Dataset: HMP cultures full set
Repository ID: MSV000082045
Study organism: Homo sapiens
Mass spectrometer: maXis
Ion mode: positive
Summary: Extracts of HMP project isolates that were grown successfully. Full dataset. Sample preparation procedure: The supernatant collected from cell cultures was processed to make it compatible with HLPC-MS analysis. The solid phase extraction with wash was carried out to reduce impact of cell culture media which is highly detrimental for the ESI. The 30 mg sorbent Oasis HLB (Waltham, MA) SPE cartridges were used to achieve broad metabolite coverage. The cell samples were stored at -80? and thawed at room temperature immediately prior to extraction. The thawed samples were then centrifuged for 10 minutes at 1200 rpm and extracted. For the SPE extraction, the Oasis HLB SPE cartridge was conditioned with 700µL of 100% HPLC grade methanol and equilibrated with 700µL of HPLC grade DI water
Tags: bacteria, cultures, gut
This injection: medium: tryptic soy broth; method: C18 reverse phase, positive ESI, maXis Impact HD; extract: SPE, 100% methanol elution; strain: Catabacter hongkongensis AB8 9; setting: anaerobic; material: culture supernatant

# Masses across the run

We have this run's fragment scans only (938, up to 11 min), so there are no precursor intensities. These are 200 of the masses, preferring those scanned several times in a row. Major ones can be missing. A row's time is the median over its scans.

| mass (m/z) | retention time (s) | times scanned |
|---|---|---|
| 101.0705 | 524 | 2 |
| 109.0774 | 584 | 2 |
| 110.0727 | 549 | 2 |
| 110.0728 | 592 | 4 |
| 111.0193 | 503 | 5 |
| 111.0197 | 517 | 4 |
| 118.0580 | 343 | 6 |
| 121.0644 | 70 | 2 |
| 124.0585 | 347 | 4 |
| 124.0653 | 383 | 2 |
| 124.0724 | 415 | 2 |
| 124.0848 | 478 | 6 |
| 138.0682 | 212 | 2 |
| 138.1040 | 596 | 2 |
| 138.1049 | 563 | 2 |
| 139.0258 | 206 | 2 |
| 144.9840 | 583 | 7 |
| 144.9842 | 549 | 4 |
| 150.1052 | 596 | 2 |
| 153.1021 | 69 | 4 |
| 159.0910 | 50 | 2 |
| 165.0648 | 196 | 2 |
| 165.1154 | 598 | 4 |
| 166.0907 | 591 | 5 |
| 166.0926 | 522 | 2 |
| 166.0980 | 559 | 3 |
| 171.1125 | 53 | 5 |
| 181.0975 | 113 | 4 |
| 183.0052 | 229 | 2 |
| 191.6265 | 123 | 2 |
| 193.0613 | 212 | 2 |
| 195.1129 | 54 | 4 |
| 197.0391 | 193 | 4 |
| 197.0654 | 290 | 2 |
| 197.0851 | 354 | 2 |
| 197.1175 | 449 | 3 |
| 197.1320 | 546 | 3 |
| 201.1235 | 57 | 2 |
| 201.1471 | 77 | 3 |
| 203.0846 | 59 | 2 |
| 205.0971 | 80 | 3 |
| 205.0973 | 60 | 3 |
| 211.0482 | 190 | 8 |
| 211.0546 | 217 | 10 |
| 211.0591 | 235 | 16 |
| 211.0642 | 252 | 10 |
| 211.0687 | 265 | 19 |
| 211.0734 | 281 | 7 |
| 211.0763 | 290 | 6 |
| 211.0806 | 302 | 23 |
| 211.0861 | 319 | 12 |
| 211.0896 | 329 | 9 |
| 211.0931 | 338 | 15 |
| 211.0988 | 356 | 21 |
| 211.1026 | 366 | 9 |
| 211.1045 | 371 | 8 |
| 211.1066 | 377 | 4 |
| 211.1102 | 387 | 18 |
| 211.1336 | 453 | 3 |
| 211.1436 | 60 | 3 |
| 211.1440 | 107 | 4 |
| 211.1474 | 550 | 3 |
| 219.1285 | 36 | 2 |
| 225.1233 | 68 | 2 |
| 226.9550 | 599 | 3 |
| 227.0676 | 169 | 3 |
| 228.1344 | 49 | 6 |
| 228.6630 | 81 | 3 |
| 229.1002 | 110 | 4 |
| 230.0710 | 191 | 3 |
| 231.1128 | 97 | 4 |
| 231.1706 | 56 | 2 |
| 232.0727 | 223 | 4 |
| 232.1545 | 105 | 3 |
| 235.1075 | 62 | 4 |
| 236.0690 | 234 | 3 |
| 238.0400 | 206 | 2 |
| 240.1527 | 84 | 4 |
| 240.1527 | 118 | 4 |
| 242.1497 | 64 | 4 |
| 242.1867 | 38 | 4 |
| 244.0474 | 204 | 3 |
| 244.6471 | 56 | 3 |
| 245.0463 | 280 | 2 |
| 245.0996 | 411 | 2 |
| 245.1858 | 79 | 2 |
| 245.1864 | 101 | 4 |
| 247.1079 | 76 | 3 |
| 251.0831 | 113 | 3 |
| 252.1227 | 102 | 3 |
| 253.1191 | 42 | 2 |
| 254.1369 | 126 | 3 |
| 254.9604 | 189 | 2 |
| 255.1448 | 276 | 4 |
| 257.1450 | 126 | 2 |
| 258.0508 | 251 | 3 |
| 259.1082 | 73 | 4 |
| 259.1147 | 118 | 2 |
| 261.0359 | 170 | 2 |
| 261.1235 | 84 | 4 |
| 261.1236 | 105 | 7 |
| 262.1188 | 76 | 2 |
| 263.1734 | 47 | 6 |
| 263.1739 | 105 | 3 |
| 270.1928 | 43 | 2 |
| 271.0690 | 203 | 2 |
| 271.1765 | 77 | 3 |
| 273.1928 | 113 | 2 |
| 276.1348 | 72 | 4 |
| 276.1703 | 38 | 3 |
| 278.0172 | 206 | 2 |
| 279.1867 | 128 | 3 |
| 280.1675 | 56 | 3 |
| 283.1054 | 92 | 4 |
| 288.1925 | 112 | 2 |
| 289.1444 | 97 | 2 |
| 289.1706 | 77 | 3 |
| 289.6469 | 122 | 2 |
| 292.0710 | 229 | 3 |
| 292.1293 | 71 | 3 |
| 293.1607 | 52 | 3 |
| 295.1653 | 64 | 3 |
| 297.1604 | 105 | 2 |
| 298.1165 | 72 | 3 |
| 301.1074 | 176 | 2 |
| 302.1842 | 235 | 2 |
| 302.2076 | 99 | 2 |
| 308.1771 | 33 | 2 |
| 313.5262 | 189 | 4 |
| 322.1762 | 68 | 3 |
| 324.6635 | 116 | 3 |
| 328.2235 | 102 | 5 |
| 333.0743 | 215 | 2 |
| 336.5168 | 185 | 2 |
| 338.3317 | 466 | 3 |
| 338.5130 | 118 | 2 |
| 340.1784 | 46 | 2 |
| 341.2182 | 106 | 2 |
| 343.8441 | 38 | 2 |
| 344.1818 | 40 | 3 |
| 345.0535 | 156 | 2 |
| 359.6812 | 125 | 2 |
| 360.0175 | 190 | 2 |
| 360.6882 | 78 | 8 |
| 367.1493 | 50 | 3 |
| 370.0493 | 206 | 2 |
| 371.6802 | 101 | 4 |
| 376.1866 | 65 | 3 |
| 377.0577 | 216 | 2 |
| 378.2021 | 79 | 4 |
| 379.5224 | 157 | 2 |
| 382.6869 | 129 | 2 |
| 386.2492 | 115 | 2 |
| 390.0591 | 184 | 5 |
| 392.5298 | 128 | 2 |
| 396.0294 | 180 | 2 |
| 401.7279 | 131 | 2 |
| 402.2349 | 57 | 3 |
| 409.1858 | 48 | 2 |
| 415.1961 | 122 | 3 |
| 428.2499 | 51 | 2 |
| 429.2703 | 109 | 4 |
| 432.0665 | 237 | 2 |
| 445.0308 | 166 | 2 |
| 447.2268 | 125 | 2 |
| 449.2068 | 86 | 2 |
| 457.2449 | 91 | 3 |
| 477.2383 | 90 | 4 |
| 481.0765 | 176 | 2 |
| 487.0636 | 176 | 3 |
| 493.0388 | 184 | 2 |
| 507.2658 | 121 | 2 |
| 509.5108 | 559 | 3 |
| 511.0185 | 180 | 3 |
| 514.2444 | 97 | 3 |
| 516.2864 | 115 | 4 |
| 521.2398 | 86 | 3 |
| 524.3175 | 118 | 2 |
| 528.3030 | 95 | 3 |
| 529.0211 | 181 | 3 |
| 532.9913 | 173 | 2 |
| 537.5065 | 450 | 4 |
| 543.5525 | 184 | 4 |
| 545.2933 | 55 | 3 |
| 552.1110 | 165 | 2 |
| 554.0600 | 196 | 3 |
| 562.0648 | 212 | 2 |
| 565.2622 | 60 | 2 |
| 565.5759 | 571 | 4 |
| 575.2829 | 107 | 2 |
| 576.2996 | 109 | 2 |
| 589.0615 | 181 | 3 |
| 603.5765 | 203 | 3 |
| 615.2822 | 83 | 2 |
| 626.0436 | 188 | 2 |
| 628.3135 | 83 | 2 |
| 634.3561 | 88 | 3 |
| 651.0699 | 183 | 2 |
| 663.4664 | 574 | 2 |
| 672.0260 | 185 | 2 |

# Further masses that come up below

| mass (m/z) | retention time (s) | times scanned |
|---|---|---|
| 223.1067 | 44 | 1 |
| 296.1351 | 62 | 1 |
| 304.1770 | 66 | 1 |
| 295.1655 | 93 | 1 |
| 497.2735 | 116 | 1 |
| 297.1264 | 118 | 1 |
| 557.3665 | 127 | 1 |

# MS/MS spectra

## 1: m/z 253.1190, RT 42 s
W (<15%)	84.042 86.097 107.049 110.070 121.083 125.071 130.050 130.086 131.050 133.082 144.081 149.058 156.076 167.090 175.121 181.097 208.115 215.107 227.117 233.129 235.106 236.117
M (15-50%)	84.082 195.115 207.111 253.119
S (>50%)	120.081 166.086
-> Level 3: C12H16N2O4 | [M+H]+ | Ser-phe or isomer | NC(CO)C(=O)NC(Cc1ccccc1)C(=O)O.
Peaks: m/z 253.119 C12H17N2O4+ precursor | m/z 235.106 C12H15N2O3+ | m/z 207.111 C11H15N2O2+ | m/z 166.086 C9H12NO2+ | m/z 149.058 C9H9O2+ | m/z 144.081 C10H10N+ | m/z 130.086 C6H12NO2+ | m/z 120.081 C8H10N+ | m/z 86.097 C5H12N+

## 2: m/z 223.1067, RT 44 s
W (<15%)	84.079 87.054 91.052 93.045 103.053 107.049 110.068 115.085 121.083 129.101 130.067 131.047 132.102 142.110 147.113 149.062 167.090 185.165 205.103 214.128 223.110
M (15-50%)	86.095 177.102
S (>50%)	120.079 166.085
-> C11H14N2O3, [M+H]+: Glycyl-L-phenylalanine or an isomer (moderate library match). c1cccc(CC(NC(=O)CN)C(=O)O)c1.
Peaks: m/z 177.102 C10H13N2O+ | m/z 166.085 C9H12NO2+ | m/z 120.079 C8H10N+ | m/z 103.053 C8H7+

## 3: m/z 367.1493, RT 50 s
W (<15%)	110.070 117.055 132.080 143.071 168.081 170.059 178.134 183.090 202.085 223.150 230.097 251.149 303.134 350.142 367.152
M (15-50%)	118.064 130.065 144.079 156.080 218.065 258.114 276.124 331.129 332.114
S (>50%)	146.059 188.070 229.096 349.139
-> Likely 1-beta-D-Glucopyranosyl-L-tryptophan, NC(Cc1cn(C2OC(CO)C(O)C(O)C2O)c2ccccc12)C(=O)O or a close isomer (C17H22N2O7, [M+H]+).
Peaks: m/z 367.152 C17H23N2O7+ precursor | m/z 349.139 C17H21N2O6+ | m/z 332.114 C17H18NO6+ | m/z 331.129 C17H19N2O5+ | m/z 303.134 C16H19N2O4+ | m/z 276.124 C15H18NO4+ | m/z 229.096 C13H13N2O2+ | m/z 218.065 C8H12NO6+ | m/z 202.085 C12H12NO2+ | m/z 188.070 C11H10NO2+ | m/z 183.090 C12H11N2+ | m/z 170.059 C11H8NO+ | m/z 168.081 C12H10N+ | m/z 156.080 C11H10N+ | m/z 146.059 C9H8NO+ | m/z 144.079 C10H10N+ | m/z 143.071 C7H11O3+ | m/z 132.080 C9H10N+ | m/z 130.065 C9H8N+ | m/z 118.064 C8H8N+ | m/z 117.055 C5H9O3+

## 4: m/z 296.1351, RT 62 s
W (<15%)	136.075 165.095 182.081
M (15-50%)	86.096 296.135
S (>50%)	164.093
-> Tentatively n6-ethyladenosine, CCNc1ncnc2c1ncn2C1OC(CO)C(O)C1O or a related isomer (C12H17N5O4, [M+H]+). Likely class: Purine nucleosides.
Peaks: m/z 296.135 C12H18N5O4+ precursor | m/z 182.081 C9H12NO3+ | m/z 164.093 C7H10N5+ | m/z 136.075 C8H10NO+ | m/z 86.096 C5H12N+

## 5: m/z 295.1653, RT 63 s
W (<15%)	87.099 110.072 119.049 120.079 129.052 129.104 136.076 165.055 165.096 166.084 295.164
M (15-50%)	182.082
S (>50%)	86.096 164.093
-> Likely H-Leu-Tyr-OH, CC(C)CC(N)C(=O)NC(Cc1ccc(O)cc1)C(=O)O or a close isomer (C15H22N2O4, [M+H]+).
Peaks: m/z 295.164 C15H23N2O4+ precursor | m/z 182.082 C9H12NO3+ | m/z 165.055 C9H9O3+ | m/z 164.093 C9H12N2O+• | m/z 136.076 C8H10NO+ | m/z 86.096 C5H12N+
Chance of each structure for C15H22N2O4 [M+H]+: 0.15 H-Leu-Tyr-OH, CC(C)CC(N)C(=O)NC(Cc1ccc(O)cc1)C(=O)O | 0.08 Ile-Tyr, CCC(C)C(N)C(=O)NC(Cc1ccc(O)cc1)C(=O)O | 0.04 2-(6-aminohexanoylamino)-3-(4-hydroxyphenyl)propanoic acid, NCCCCCC(=O)NC(Cc1ccc(O)cc1)C(=O)O | 0.73 something else

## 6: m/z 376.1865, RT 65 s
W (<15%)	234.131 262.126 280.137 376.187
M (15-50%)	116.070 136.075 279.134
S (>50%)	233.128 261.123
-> Likely Pro-Tyr-Pro, O=C(NC(Cc1ccc(O)cc1)C(=O)N1CCCC1C(=O)O)C1CCCN1 or a close isomer (C19H25N3O5, [M+H]+).
Peaks: m/z 376.187 C19H26N3O5+ precursor | m/z 279.134 C14H19N2O4+ | m/z 261.123 C14H17N2O3+ | m/z 233.128 C13H17N2O2+ | m/z 136.075 C8H10NO+ | m/z 116.070 C5H10NO2+

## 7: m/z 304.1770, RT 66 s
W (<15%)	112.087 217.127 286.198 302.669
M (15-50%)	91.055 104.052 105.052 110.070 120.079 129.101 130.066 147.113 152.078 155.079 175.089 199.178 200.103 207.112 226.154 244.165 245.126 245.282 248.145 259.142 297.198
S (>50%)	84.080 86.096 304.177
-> Tentatively N=C(N)NCCCC1NC(=O)C(Cc2ccccc2)NC1=O or a related isomer (C15H21N5O2, [M+H]+). A better scan would help confirm this.
Peaks: m/z 304.177 C15H22N5O2+ precursor | m/z 226.154 C11H20N3O2+ | m/z 207.112 C11H15N2O2+ | m/z 155.079 C5H9N5O+• | m/z 147.113 C6H15N2O2+ | m/z 129.101 C6H13N2O+ | m/z 120.079 C8H10N+ | m/z 112.087 C5H10N3+ | m/z 110.070 C5H8N3+ | m/z 91.055 C7H7+ | m/z 86.096 C5H12N+ | m/z 84.080 C5H10N+

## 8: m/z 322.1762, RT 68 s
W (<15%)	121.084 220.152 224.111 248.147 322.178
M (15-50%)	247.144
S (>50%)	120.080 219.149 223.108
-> Likely Val-Phe-Gly, CC(C)C(N)C(=O)NC(Cc1ccccc1)C(=O)NCC(=O)O or a close isomer (C16H23N3O4, [M+H]+). Likely class: Polypeptides.
Peaks: m/z 322.178 C16H24N3O4+ precursor | m/z 247.144 C14H19N2O2+ | m/z 223.108 C11H15N2O3+ | m/z 219.149 C13H19N2O+ | m/z 120.080 C8H10N+

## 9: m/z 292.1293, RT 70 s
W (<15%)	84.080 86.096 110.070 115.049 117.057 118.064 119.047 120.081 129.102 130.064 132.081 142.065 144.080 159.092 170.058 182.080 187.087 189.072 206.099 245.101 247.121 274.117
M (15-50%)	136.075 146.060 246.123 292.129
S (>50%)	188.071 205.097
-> Likely NC(CO)C(=O)NC(Cc1c[nH]c2ccccc12)C(=O)O or a close isomer (C14H17N3O4, [M+H]+).
Peaks: m/z 292.129 C14H18N3O4+ precursor | m/z 274.117 C14H16N3O3+ | m/z 246.123 C13H16N3O2+ | m/z 205.097 C11H13N2O2+ | m/z 188.071 C11H10NO2+ | m/z 159.092 C10H11N2+ | m/z 146.060 C9H8NO+ | m/z 144.080 C10H10N+ | m/z 136.075 C8H10NO+ | m/z 132.081 C9H10N+ | m/z 130.064 C9H8N+ | m/z 120.081 C8H10N+ | m/z 118.064 C8H8N+ | m/z 115.049 C4H7N2O2+ | m/z 86.096 C5H12N+

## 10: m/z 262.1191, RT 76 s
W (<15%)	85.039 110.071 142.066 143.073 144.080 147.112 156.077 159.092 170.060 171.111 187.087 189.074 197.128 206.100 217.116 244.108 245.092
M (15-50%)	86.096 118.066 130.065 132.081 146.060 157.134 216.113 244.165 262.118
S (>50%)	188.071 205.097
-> Tentatively Glycyl-tryptophan, NCC(=O)NC(Cc1c[nH]c2ccccc12)C(=O)O or a related isomer (C13H15N3O3, [M+H]+). Likely class: Carboxylic acids and derivatives.
Peaks: m/z 262.118 C13H16N3O3+ precursor | m/z 245.092 C13H13N2O3+ | m/z 244.108 C13H14N3O2+ | m/z 216.113 C12H14N3O+ | m/z 205.097 C11H13N2O2+ | m/z 188.071 C11H10NO2+ | m/z 187.087 C11H11N2O+ | m/z 170.060 C11H8NO+ | m/z 159.092 C10H11N2+ | m/z 156.077 C6H10N3O2+ | m/z 146.060 C9H8NO+ | m/z 144.080 C10H10N+ | m/z 142.066 C10H8N+ | m/z 132.081 C9H10N+ | m/z 130.065 C9H8N+ | m/z 110.071 C5H8N3+ | m/z 86.096 C5H12N+ | m/z 85.039 C3H5N2O+

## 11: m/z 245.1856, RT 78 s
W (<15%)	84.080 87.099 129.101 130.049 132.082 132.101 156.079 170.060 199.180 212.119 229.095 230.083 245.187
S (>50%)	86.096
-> Level 3: C12H24N2O3 | [M+H]+ | Leucylleucine or isomer | CC(C)CC(N)C(=O)NC(CC(C)C)C(=O)O The isomer H-Leu-Ile-OH (CCC(C)C(NC(=O)C(N)CC(C)C)C(=O)O) fits about as well.
Peaks: m/z 245.187 C12H25N2O3+ precursor | m/z 199.180 C11H23N2O+ | m/z 132.101 C6H14NO2+ | m/z 129.101 C6H13N2O+ | m/z 86.096 C5H12N+ | m/z 84.080 C5H10N+

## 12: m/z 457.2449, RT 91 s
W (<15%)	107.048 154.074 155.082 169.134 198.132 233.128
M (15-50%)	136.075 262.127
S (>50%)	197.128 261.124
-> Tentatively Mabetailiamide, CC(C)C1NC(=O)C2CCCN2C(=O)C(Cc2ccc(O)cc2)NC(=O)C2CCCN2C1=O or a related isomer (C24H32N4O5, [M+H]+).
Peaks: m/z 261.124 C14H17N2O3+ | m/z 197.128 C10H17N2O2+ | m/z 155.082 C7H11N2O2+ | m/z 136.075 C8H10NO+ | m/z 107.048 C7H7O+

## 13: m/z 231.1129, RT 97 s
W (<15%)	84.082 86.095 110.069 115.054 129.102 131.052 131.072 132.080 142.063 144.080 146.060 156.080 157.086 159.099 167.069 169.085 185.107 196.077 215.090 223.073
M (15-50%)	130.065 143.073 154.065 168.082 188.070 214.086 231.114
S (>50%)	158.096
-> Putatively Tetrahydroharman-3-carboxylic acid (C13H14N2O2, [M+H]+): CC1NC(C(=O)O)Cc2c1[nH]c1ccccc21.
Peaks: m/z 231.114 C13H15N2O2+ precursor | m/z 214.086 C13H12NO2+ | m/z 196.077 C13H10NO+ | m/z 188.070 C11H10NO2+ | m/z 185.107 C12H13N2+ | m/z 158.096 C11H12N+ | m/z 156.080 C11H10N+ | m/z 154.065 C11H8N+ | m/z 146.060 C9H8NO+ | m/z 144.080 C10H10N+ | m/z 143.073 C10H9N+• | m/z 132.080 C9H10N+ | m/z 130.065 C9H8N+ indolylmethyl (quinolinium) | m/z 115.054 C9H7+

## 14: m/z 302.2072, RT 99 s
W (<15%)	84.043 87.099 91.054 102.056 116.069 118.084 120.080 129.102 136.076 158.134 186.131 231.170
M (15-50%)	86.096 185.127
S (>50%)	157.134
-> Tentatively Ala-Ile-Val, CCC(C)C(NC(=O)C(C)N)C(=O)NC(C(=O)O)C(C)C or a related isomer (C14H27N3O4, [M+H]+).
Peaks: m/z 185.127 C9H17N2O2+ | m/z 157.134 C8H17N2O+ | m/z 129.102 C6H13N2O+ | m/z 120.080 C8H10N+ | m/z 86.096 C5H12N+

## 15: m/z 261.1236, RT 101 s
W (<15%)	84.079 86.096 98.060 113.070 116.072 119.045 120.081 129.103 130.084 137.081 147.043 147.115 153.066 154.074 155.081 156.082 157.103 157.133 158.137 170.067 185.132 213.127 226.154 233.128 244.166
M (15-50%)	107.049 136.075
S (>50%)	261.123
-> [M+H]+ of C14H16N2O3: cyclo(tyrosyl-prolyl), O=C1NC(Cc2ccc(O)cc2)C(=O)N2CCCC12, or an isomer much like it. Likely class: Carboxylic acids and derivatives.
Peaks: m/z 261.123 C14H17N2O3+ precursor | m/z 233.128 C13H17N2O2+ | m/z 155.081 C7H11N2O2+ | m/z 154.074 C7H10N2O2+• | m/z 147.043 C9H7O2+ | m/z 136.075 C8H10NO+ | m/z 129.103 C6H13N2O+ | m/z 120.081 C8H10N+ | m/z 119.045 C3H7N2O3+ | m/z 113.070 C5H9N2O+ | m/z 107.049 C7H7O+ | m/z 98.060 C5H8NO+ | m/z 86.096 C5H12N+

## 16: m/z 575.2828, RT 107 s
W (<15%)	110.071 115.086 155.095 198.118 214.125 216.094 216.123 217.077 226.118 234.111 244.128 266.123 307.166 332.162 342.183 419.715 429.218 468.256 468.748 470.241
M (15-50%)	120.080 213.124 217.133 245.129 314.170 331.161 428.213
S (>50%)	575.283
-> Tentatively NC(=O)CCC(NC(=O)C1CCCN1C(=O)C1CCCN1C(=O)C(N)Cc1ccccc1)C(=O)NC(CO)C(=O)O or a related isomer (C27H38N6O8, [M+H]+).
Peaks: m/z 575.283 C27H39N6O8+ precursor | m/z 470.241 C24H32N5O5+ | m/z 428.213 C18H30N5O7+ | m/z 342.183 C24H24NO+ | m/z 331.161 C13H23N4O6+ | m/z 314.170 C14H24N3O5+ | m/z 245.129 C14H17N2O2+ | m/z 244.128 C10H18N3O4+ | m/z 234.111 C13H16NO3+ | m/z 226.118 C10H16N3O3+ | m/z 217.133 C13H17N2O+ | m/z 213.124 C10H17N2O3+ | m/z 120.080 C8H10N+ | m/z 115.086 C5H11N2O+ | m/z 110.071 C5H8N3+
Chance of each structure for C27H38N6O8 [M+H]+: 0.41 NC(=O)CCC(NC(=O)C1CCCN1C(=O)C1CCCN1C(=O)C(N)Cc1ccccc1)C(=O)NC(CO)C(=O)O | 0.59 something else

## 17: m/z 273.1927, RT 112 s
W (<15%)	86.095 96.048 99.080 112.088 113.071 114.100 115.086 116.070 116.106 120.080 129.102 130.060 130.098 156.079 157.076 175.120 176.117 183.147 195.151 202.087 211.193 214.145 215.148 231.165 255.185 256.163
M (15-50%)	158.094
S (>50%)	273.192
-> Tentatively Arg-C6:0, CCCCCC(=O)NC(CCCNC(=N)N)C(=O)O or a related isomer (C12H24N4O3, [M+H]+). The candidate was generated in silico. Likely class: Carboxylic acids and derivatives.
Peaks: m/z 273.192 C12H25N4O3+ precursor | m/z 256.163 C12H22N3O3+ | m/z 214.145 C11H20NO3+ | m/z 211.193 C11H23N4+ | m/z 183.147 C10H19N2O+ | m/z 176.117 C10H14N3+ | m/z 130.098 C5H12N3O+ | m/z 130.060 C4H8N3O2+ | m/z 129.102 C6H13N2O+ | m/z 120.080 C8H10N+ | m/z 116.106 C6H14NO+ | m/z 116.070 C5H10NO2+ | m/z 115.086 C5H11N2O+ | m/z 113.071 C5H9N2O+ | m/z 112.088 C5H10N3+ | m/z 99.080 C6H11O+

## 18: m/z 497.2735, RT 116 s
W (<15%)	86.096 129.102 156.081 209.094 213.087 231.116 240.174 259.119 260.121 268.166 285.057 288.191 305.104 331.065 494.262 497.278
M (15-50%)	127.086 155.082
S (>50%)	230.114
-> Tentatively CCC(C)C(NC(=O)C1CCCN1C(=O)CN)C(=O)N1CCCC1C(=O)NC(CC(N)=O)C(=O)O or a related isomer (C22H36N6O7, [M+H]+).
Peaks: m/z 288.191 C13H26N3O4+ | m/z 268.166 C13H22N3O3+ | m/z 230.114 C9H16N3O4+ | m/z 155.082 C7H11N2O2+ | m/z 127.086 C6H11N2O+ | m/z 86.096 C5H12N+

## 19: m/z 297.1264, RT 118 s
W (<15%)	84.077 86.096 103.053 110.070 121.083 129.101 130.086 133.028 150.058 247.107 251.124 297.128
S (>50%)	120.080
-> H-Phe-Met-OH, C14H20N2O3S, [M+H]+, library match (level 2). SMILES c1ccccc1CC(N)C(=O)NC(CCSC)C(=O)O.
Peaks: m/z 297.128 C14H21N2O3S+ precursor | m/z 150.058 C5H12NO2S+ (*NC(CCSC)C(=O)O) | m/z 133.028 C8H5O2+ | m/z 130.086 C6H12NO2+ | m/z 120.080 C8H10N+ phenylalanine immonium | m/z 103.053 C8H7+ | m/z 86.096 C5H12N+

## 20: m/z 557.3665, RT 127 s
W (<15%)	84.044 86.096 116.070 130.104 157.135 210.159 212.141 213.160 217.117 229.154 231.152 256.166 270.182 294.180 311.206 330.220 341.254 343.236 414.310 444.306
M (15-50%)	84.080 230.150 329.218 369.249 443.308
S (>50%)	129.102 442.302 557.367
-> Tentatively CCC(C)C(NC(=O)C(NC(=O)C(CCCCN)NC(=O)C(N)C(C)O)C(C)C)C(=O)N1CCCC1C(=O)O or a related isomer (C26H48N6O7, [M+H]+).
Peaks: m/z 557.367 C26H49N6O7+ precursor | m/z 442.302 C21H40N5O5+ | m/z 414.310 C25H40N3O2+ | m/z 369.249 C18H33N4O4+ | m/z 341.254 C17H33N4O3+ | m/z 329.218 C15H29N4O4+ | m/z 294.180 C15H24N3O3+ | m/z 256.166 C12H22N3O3+ | m/z 230.150 C10H20N3O3+ | m/z 229.154 C11H21N2O3+ | m/z 213.160 C11H21N2O2+ | m/z 212.141 C15H18N+ | m/z 210.159 C11H20N3O+ | m/z 129.102 C6H13N2O+ | m/z 116.070 C5H10NO2+ | m/z 86.096 C5H12N+ | m/z 84.080 C5H10N+
Chance of each structure for C26H48N6O7 [M+H]+: 0.16 CCC(C)C(NC(=O)C(NC(=O)C(CCCCN)NC(=O)C(N)C(C)O)C(C)C)C(=O)N1CCCC1C(=O)O | 0.84 something else

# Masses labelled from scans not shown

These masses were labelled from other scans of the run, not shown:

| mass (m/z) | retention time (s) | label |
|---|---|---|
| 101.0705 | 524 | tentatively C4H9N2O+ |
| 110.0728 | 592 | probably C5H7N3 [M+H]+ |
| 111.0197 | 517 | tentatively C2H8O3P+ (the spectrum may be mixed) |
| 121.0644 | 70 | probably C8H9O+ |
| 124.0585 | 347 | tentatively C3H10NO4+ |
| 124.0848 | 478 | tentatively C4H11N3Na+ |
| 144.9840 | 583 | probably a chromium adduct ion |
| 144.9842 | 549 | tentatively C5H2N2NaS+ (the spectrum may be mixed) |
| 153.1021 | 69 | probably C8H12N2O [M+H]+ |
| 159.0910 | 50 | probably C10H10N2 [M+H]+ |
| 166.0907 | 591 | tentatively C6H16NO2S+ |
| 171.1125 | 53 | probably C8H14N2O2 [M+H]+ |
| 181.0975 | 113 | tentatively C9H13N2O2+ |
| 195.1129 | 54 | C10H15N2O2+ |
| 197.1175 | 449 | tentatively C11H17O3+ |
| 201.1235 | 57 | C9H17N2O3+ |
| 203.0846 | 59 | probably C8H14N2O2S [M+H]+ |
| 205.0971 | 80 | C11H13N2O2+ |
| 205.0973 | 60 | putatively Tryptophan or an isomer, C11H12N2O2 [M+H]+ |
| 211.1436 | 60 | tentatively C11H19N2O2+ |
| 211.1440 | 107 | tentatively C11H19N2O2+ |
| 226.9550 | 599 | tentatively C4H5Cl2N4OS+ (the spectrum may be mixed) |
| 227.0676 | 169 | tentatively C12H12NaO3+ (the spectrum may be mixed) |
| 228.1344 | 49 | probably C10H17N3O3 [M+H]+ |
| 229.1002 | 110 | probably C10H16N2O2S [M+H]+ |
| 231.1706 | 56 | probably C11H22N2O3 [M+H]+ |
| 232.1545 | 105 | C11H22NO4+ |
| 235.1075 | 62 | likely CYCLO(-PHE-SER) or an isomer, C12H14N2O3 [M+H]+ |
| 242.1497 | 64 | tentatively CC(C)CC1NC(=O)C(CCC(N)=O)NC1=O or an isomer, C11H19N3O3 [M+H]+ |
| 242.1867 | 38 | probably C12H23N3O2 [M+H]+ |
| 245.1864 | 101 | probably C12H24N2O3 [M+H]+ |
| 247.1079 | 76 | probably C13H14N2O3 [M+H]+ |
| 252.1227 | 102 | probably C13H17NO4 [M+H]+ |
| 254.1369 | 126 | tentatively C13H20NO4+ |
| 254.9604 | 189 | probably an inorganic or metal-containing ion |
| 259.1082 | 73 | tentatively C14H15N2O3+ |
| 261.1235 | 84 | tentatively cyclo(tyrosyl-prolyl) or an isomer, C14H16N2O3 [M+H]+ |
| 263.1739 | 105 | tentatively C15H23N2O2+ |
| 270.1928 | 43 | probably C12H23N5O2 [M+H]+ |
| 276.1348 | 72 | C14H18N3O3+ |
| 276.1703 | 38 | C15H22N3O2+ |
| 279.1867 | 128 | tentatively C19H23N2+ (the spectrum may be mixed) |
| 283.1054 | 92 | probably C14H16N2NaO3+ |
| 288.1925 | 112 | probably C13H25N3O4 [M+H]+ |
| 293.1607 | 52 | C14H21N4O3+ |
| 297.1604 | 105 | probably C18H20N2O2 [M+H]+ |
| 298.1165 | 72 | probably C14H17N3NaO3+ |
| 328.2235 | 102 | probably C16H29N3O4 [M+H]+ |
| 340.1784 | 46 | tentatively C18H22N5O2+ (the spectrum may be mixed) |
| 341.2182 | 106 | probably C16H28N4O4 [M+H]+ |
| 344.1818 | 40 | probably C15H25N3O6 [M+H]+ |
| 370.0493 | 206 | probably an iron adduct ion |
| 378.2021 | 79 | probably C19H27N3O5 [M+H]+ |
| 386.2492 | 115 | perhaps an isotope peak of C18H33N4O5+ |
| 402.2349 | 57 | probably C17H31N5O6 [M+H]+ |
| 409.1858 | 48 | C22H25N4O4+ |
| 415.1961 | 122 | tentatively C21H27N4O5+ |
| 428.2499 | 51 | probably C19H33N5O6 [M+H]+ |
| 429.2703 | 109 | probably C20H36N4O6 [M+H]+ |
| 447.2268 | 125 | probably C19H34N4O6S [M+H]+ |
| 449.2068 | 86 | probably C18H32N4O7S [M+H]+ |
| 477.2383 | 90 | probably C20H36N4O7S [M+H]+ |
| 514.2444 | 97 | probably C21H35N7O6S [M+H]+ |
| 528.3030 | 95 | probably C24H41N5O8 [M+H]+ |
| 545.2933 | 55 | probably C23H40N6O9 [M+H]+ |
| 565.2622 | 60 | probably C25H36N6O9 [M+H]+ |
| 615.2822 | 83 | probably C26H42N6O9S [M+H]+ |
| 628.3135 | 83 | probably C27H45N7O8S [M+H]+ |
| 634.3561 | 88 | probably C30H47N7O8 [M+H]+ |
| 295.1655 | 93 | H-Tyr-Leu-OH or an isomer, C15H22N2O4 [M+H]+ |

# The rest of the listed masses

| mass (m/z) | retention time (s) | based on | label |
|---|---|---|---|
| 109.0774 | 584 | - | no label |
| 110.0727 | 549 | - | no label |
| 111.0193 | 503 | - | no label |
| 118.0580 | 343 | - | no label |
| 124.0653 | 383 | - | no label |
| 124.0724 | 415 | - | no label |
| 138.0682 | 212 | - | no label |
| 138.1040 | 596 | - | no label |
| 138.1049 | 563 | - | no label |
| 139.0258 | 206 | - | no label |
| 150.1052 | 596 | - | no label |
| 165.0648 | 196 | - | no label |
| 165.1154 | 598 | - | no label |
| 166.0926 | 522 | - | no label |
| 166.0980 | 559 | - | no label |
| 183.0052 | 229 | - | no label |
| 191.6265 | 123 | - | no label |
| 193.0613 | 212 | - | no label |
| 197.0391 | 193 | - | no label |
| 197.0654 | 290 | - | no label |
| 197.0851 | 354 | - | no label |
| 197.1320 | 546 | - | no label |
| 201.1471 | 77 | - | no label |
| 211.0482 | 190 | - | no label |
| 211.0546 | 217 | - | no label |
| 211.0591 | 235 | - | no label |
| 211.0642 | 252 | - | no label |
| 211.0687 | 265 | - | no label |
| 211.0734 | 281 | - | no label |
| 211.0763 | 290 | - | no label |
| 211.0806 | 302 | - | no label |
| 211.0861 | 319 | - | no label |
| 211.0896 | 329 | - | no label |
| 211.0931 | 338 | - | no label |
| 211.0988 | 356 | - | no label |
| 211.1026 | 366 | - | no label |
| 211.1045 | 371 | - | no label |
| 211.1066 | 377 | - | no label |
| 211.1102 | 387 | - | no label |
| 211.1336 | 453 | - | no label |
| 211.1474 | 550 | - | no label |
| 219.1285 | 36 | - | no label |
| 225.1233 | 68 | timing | probably [M+H-NH3]+ of the molecule that gives 242.1497 (tentatively CC(C)CC1NC(=O)C(CCC(N)=O)NC1=O or an isomer) |
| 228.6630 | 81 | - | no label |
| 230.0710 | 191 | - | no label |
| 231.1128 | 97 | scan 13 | putatively Tetrahydroharman-3-carboxylic acid, C13H14N2O2 [M+H]+ |
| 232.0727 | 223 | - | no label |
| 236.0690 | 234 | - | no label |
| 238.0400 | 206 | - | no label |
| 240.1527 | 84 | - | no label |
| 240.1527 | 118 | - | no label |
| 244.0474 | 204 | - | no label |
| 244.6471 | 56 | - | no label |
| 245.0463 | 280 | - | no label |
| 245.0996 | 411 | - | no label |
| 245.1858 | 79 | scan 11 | tentatively Leucylleucine or an isomer, C12H24N2O3 [M+H]+ |
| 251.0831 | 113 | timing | probably [M+Na]+ of the molecule that gives 229.1002 (C10H16N2O2S) |
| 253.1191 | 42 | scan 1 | tentatively Ser-phe or an isomer, C12H16N2O4 [M+H]+ |
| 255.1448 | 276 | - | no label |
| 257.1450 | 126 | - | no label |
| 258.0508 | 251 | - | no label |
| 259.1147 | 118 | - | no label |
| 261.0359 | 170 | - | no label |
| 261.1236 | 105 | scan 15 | cyclo(tyrosyl-prolyl) or an isomer, C14H16N2O3 [M+H]+ |
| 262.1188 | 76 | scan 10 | tentatively Glycyl-tryptophan or an isomer, C13H15N3O3 [M+H]+ |
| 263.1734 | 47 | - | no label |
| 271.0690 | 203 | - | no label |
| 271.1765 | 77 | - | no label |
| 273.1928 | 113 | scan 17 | tentatively Arg-C6:0 or an isomer, C12H24N4O3 [M+H]+ |
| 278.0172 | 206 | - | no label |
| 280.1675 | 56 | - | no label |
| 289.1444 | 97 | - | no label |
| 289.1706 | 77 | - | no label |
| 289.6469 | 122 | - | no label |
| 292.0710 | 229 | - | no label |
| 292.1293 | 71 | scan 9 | likely NC(CO)C(=O)NC(Cc1c[nH]c2ccccc12)C(=O)O or an isomer, C14H17N3O4 [M+H]+ |
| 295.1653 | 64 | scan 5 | likely H-Leu-Tyr-OH or an isomer, C15H22N2O4 [M+H]+ |
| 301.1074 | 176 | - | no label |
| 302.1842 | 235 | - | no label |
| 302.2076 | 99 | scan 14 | tentatively Ala-Ile-Val or an isomer, C14H27N3O4 [M+H]+ |
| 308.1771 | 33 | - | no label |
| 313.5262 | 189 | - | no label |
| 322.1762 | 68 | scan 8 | likely Val-Phe-Gly or an isomer, C16H23N3O4 [M+H]+ |
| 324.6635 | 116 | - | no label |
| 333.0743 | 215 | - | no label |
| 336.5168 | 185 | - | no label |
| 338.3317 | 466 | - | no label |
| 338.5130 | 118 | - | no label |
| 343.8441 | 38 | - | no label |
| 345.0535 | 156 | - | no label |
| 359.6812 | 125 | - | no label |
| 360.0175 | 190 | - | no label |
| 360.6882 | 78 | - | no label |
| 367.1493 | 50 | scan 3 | likely 1-beta-D-Glucopyranosyl-L-tryptophan or an isomer, C17H22N2O7 [M+H]+ |
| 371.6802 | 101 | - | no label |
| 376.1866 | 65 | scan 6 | likely Pro-Tyr-Pro or an isomer, C19H25N3O5 [M+H]+ |
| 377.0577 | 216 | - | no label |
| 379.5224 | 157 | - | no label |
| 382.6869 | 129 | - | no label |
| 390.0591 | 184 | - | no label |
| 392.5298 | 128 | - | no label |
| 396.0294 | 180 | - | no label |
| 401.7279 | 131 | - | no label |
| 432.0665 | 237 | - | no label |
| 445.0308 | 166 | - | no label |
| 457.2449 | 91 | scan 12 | tentatively Mabetailiamide or an isomer, C24H32N4O5 [M+H]+ |
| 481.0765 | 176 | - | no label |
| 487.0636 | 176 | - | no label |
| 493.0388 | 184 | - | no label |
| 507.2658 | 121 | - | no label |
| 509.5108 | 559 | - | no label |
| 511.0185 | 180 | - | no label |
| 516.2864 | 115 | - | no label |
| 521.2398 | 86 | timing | probably [2M+H]+ of the molecule that gives 261.1235 (tentatively cyclo(tyrosyl-prolyl) or an isomer) |
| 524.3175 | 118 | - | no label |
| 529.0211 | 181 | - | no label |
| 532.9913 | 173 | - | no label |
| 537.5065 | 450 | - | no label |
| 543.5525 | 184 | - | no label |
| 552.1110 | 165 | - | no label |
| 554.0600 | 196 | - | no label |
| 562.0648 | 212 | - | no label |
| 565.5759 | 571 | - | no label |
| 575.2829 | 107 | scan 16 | tentatively NC(=O)CCC(NC(=O)C1CCCN1C(=O)C1CCCN1C(=O)C(N)Cc1ccccc1)C(=O)NC(CO)C(=O)O or an isomer, C27H38N6O8 [M+H]+ |
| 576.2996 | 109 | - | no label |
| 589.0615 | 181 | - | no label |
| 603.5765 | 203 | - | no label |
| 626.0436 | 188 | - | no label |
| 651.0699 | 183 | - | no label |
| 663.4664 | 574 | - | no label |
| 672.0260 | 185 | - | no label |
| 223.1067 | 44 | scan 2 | tentatively Glycyl-L-phenylalanine or an isomer, C11H14N2O3 [M+H]+ |
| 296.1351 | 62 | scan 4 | tentatively n6-ethyladenosine or an isomer, C12H17N5O4 [M+H]+ |
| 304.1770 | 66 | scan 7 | tentatively N=C(N)NCCCC1NC(=O)C(Cc2ccccc2)NC1=O or an isomer, C15H21N5O2 [M+H]+ |
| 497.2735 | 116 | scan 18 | tentatively CCC(C)C(NC(=O)C1CCCN1C(=O)CN)C(=O)N1CCCC1C(=O)NC(CC(N)=O)C(=O)O or an isomer, C22H36N6O7 [M+H]+ |
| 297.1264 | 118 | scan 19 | putatively H-Phe-Met-OH, C14H20N2O3S [M+H]+ |
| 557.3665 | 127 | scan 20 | tentatively CCC(C)C(NC(=O)C(NC(=O)C(CCCCN)NC(=O)C(N)C(C)O)C(C)C)C(=O)N1CCCC1C(=O)O or an isomer, C26H48N6O7 [M+H]+ |

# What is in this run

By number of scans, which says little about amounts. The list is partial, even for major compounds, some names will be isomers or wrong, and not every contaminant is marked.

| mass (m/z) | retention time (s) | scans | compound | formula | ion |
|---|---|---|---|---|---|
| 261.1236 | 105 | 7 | cyclo(tyrosyl-prolyl) or an isomer | C14H16N2O3 | [M+H]+ |
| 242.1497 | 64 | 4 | tentatively CC(C)CC1NC(=O)C(CCC(N)=O)NC1=O or an isomer | C11H19N3O3 | [M+H]+ |
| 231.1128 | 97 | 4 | putatively Tetrahydroharman-3-carboxylic acid | C13H14N2O2 | [M+H]+ |
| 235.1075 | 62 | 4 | likely CYCLO(-PHE-SER) or an isomer | C12H14N2O3 | [M+H]+ |
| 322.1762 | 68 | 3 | likely Val-Phe-Gly or an isomer | C16H23N3O4 | [M+H]+ |
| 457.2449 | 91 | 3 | tentatively Mabetailiamide or an isomer | C24H32N4O5 | [M+H]+ |
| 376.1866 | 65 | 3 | likely Pro-Tyr-Pro or an isomer | C19H25N3O5 | [M+H]+ |
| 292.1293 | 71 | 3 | likely NC(CO)C(=O)NC(Cc1c[nH]c2ccccc12)C(=O)O or an isomer | C14H17N3O4 | [M+H]+ |
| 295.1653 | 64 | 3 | likely H-Leu-Tyr-OH or an isomer | C15H22N2O4 | [M+H]+ |
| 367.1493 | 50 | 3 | likely 1-beta-D-Glucopyranosyl-L-tryptophan or an isomer | C17H22N2O7 | [M+H]+ |
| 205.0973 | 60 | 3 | putatively Tryptophan or an isomer | C11H12N2O2 | [M+H]+ |
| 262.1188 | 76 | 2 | tentatively Glycyl-tryptophan or an isomer | C13H15N3O3 | [M+H]+ |
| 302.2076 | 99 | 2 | tentatively Ala-Ile-Val or an isomer | C14H27N3O4 | [M+H]+ |
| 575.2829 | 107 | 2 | tentatively NC(=O)CCC(NC(=O)C1CCCN1C(=O)C1CCCN1C(=O)C(N)Cc1ccccc1)C(=O)NC(CO)C(=O)O or an isomer | C27H38N6O8 | [M+H]+ |
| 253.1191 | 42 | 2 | tentatively Ser-phe or an isomer | C12H16N2O4 | [M+H]+ |
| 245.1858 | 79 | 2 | tentatively Leucylleucine or an isomer | C12H24N2O3 | [M+H]+ |
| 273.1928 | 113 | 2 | tentatively Arg-C6:0 or an isomer | C12H24N4O3 | [M+H]+ |
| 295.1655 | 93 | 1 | H-Tyr-Leu-OH or an isomer | C15H22N2O4 | [M+H]+ |
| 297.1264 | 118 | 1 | putatively H-Phe-Met-OH | C14H20N2O3S | [M+H]+ |
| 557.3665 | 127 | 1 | tentatively CCC(C)C(NC(=O)C(NC(=O)C(CCCCN)NC(=O)C(N)C(C)O)C(C)C)C(=O)N1CCCC1C(=O)O or an isomer | C26H48N6O7 | [M+H]+ |
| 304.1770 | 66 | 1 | tentatively N=C(N)NCCCC1NC(=O)C(Cc2ccccc2)NC1=O or an isomer | C15H21N5O2 | [M+H]+ |
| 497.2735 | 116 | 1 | tentatively CCC(C)C(NC(=O)C1CCCN1C(=O)CN)C(=O)N1CCCC1C(=O)NC(CC(N)=O)C(=O)O or an isomer | C22H36N6O7 | [M+H]+ |
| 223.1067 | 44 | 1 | tentatively Glycyl-L-phenylalanine or an isomer | C11H14N2O3 | [M+H]+ |
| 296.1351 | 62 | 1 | tentatively n6-ethyladenosine or an isomer | C12H17N5O4 | [M+H]+ |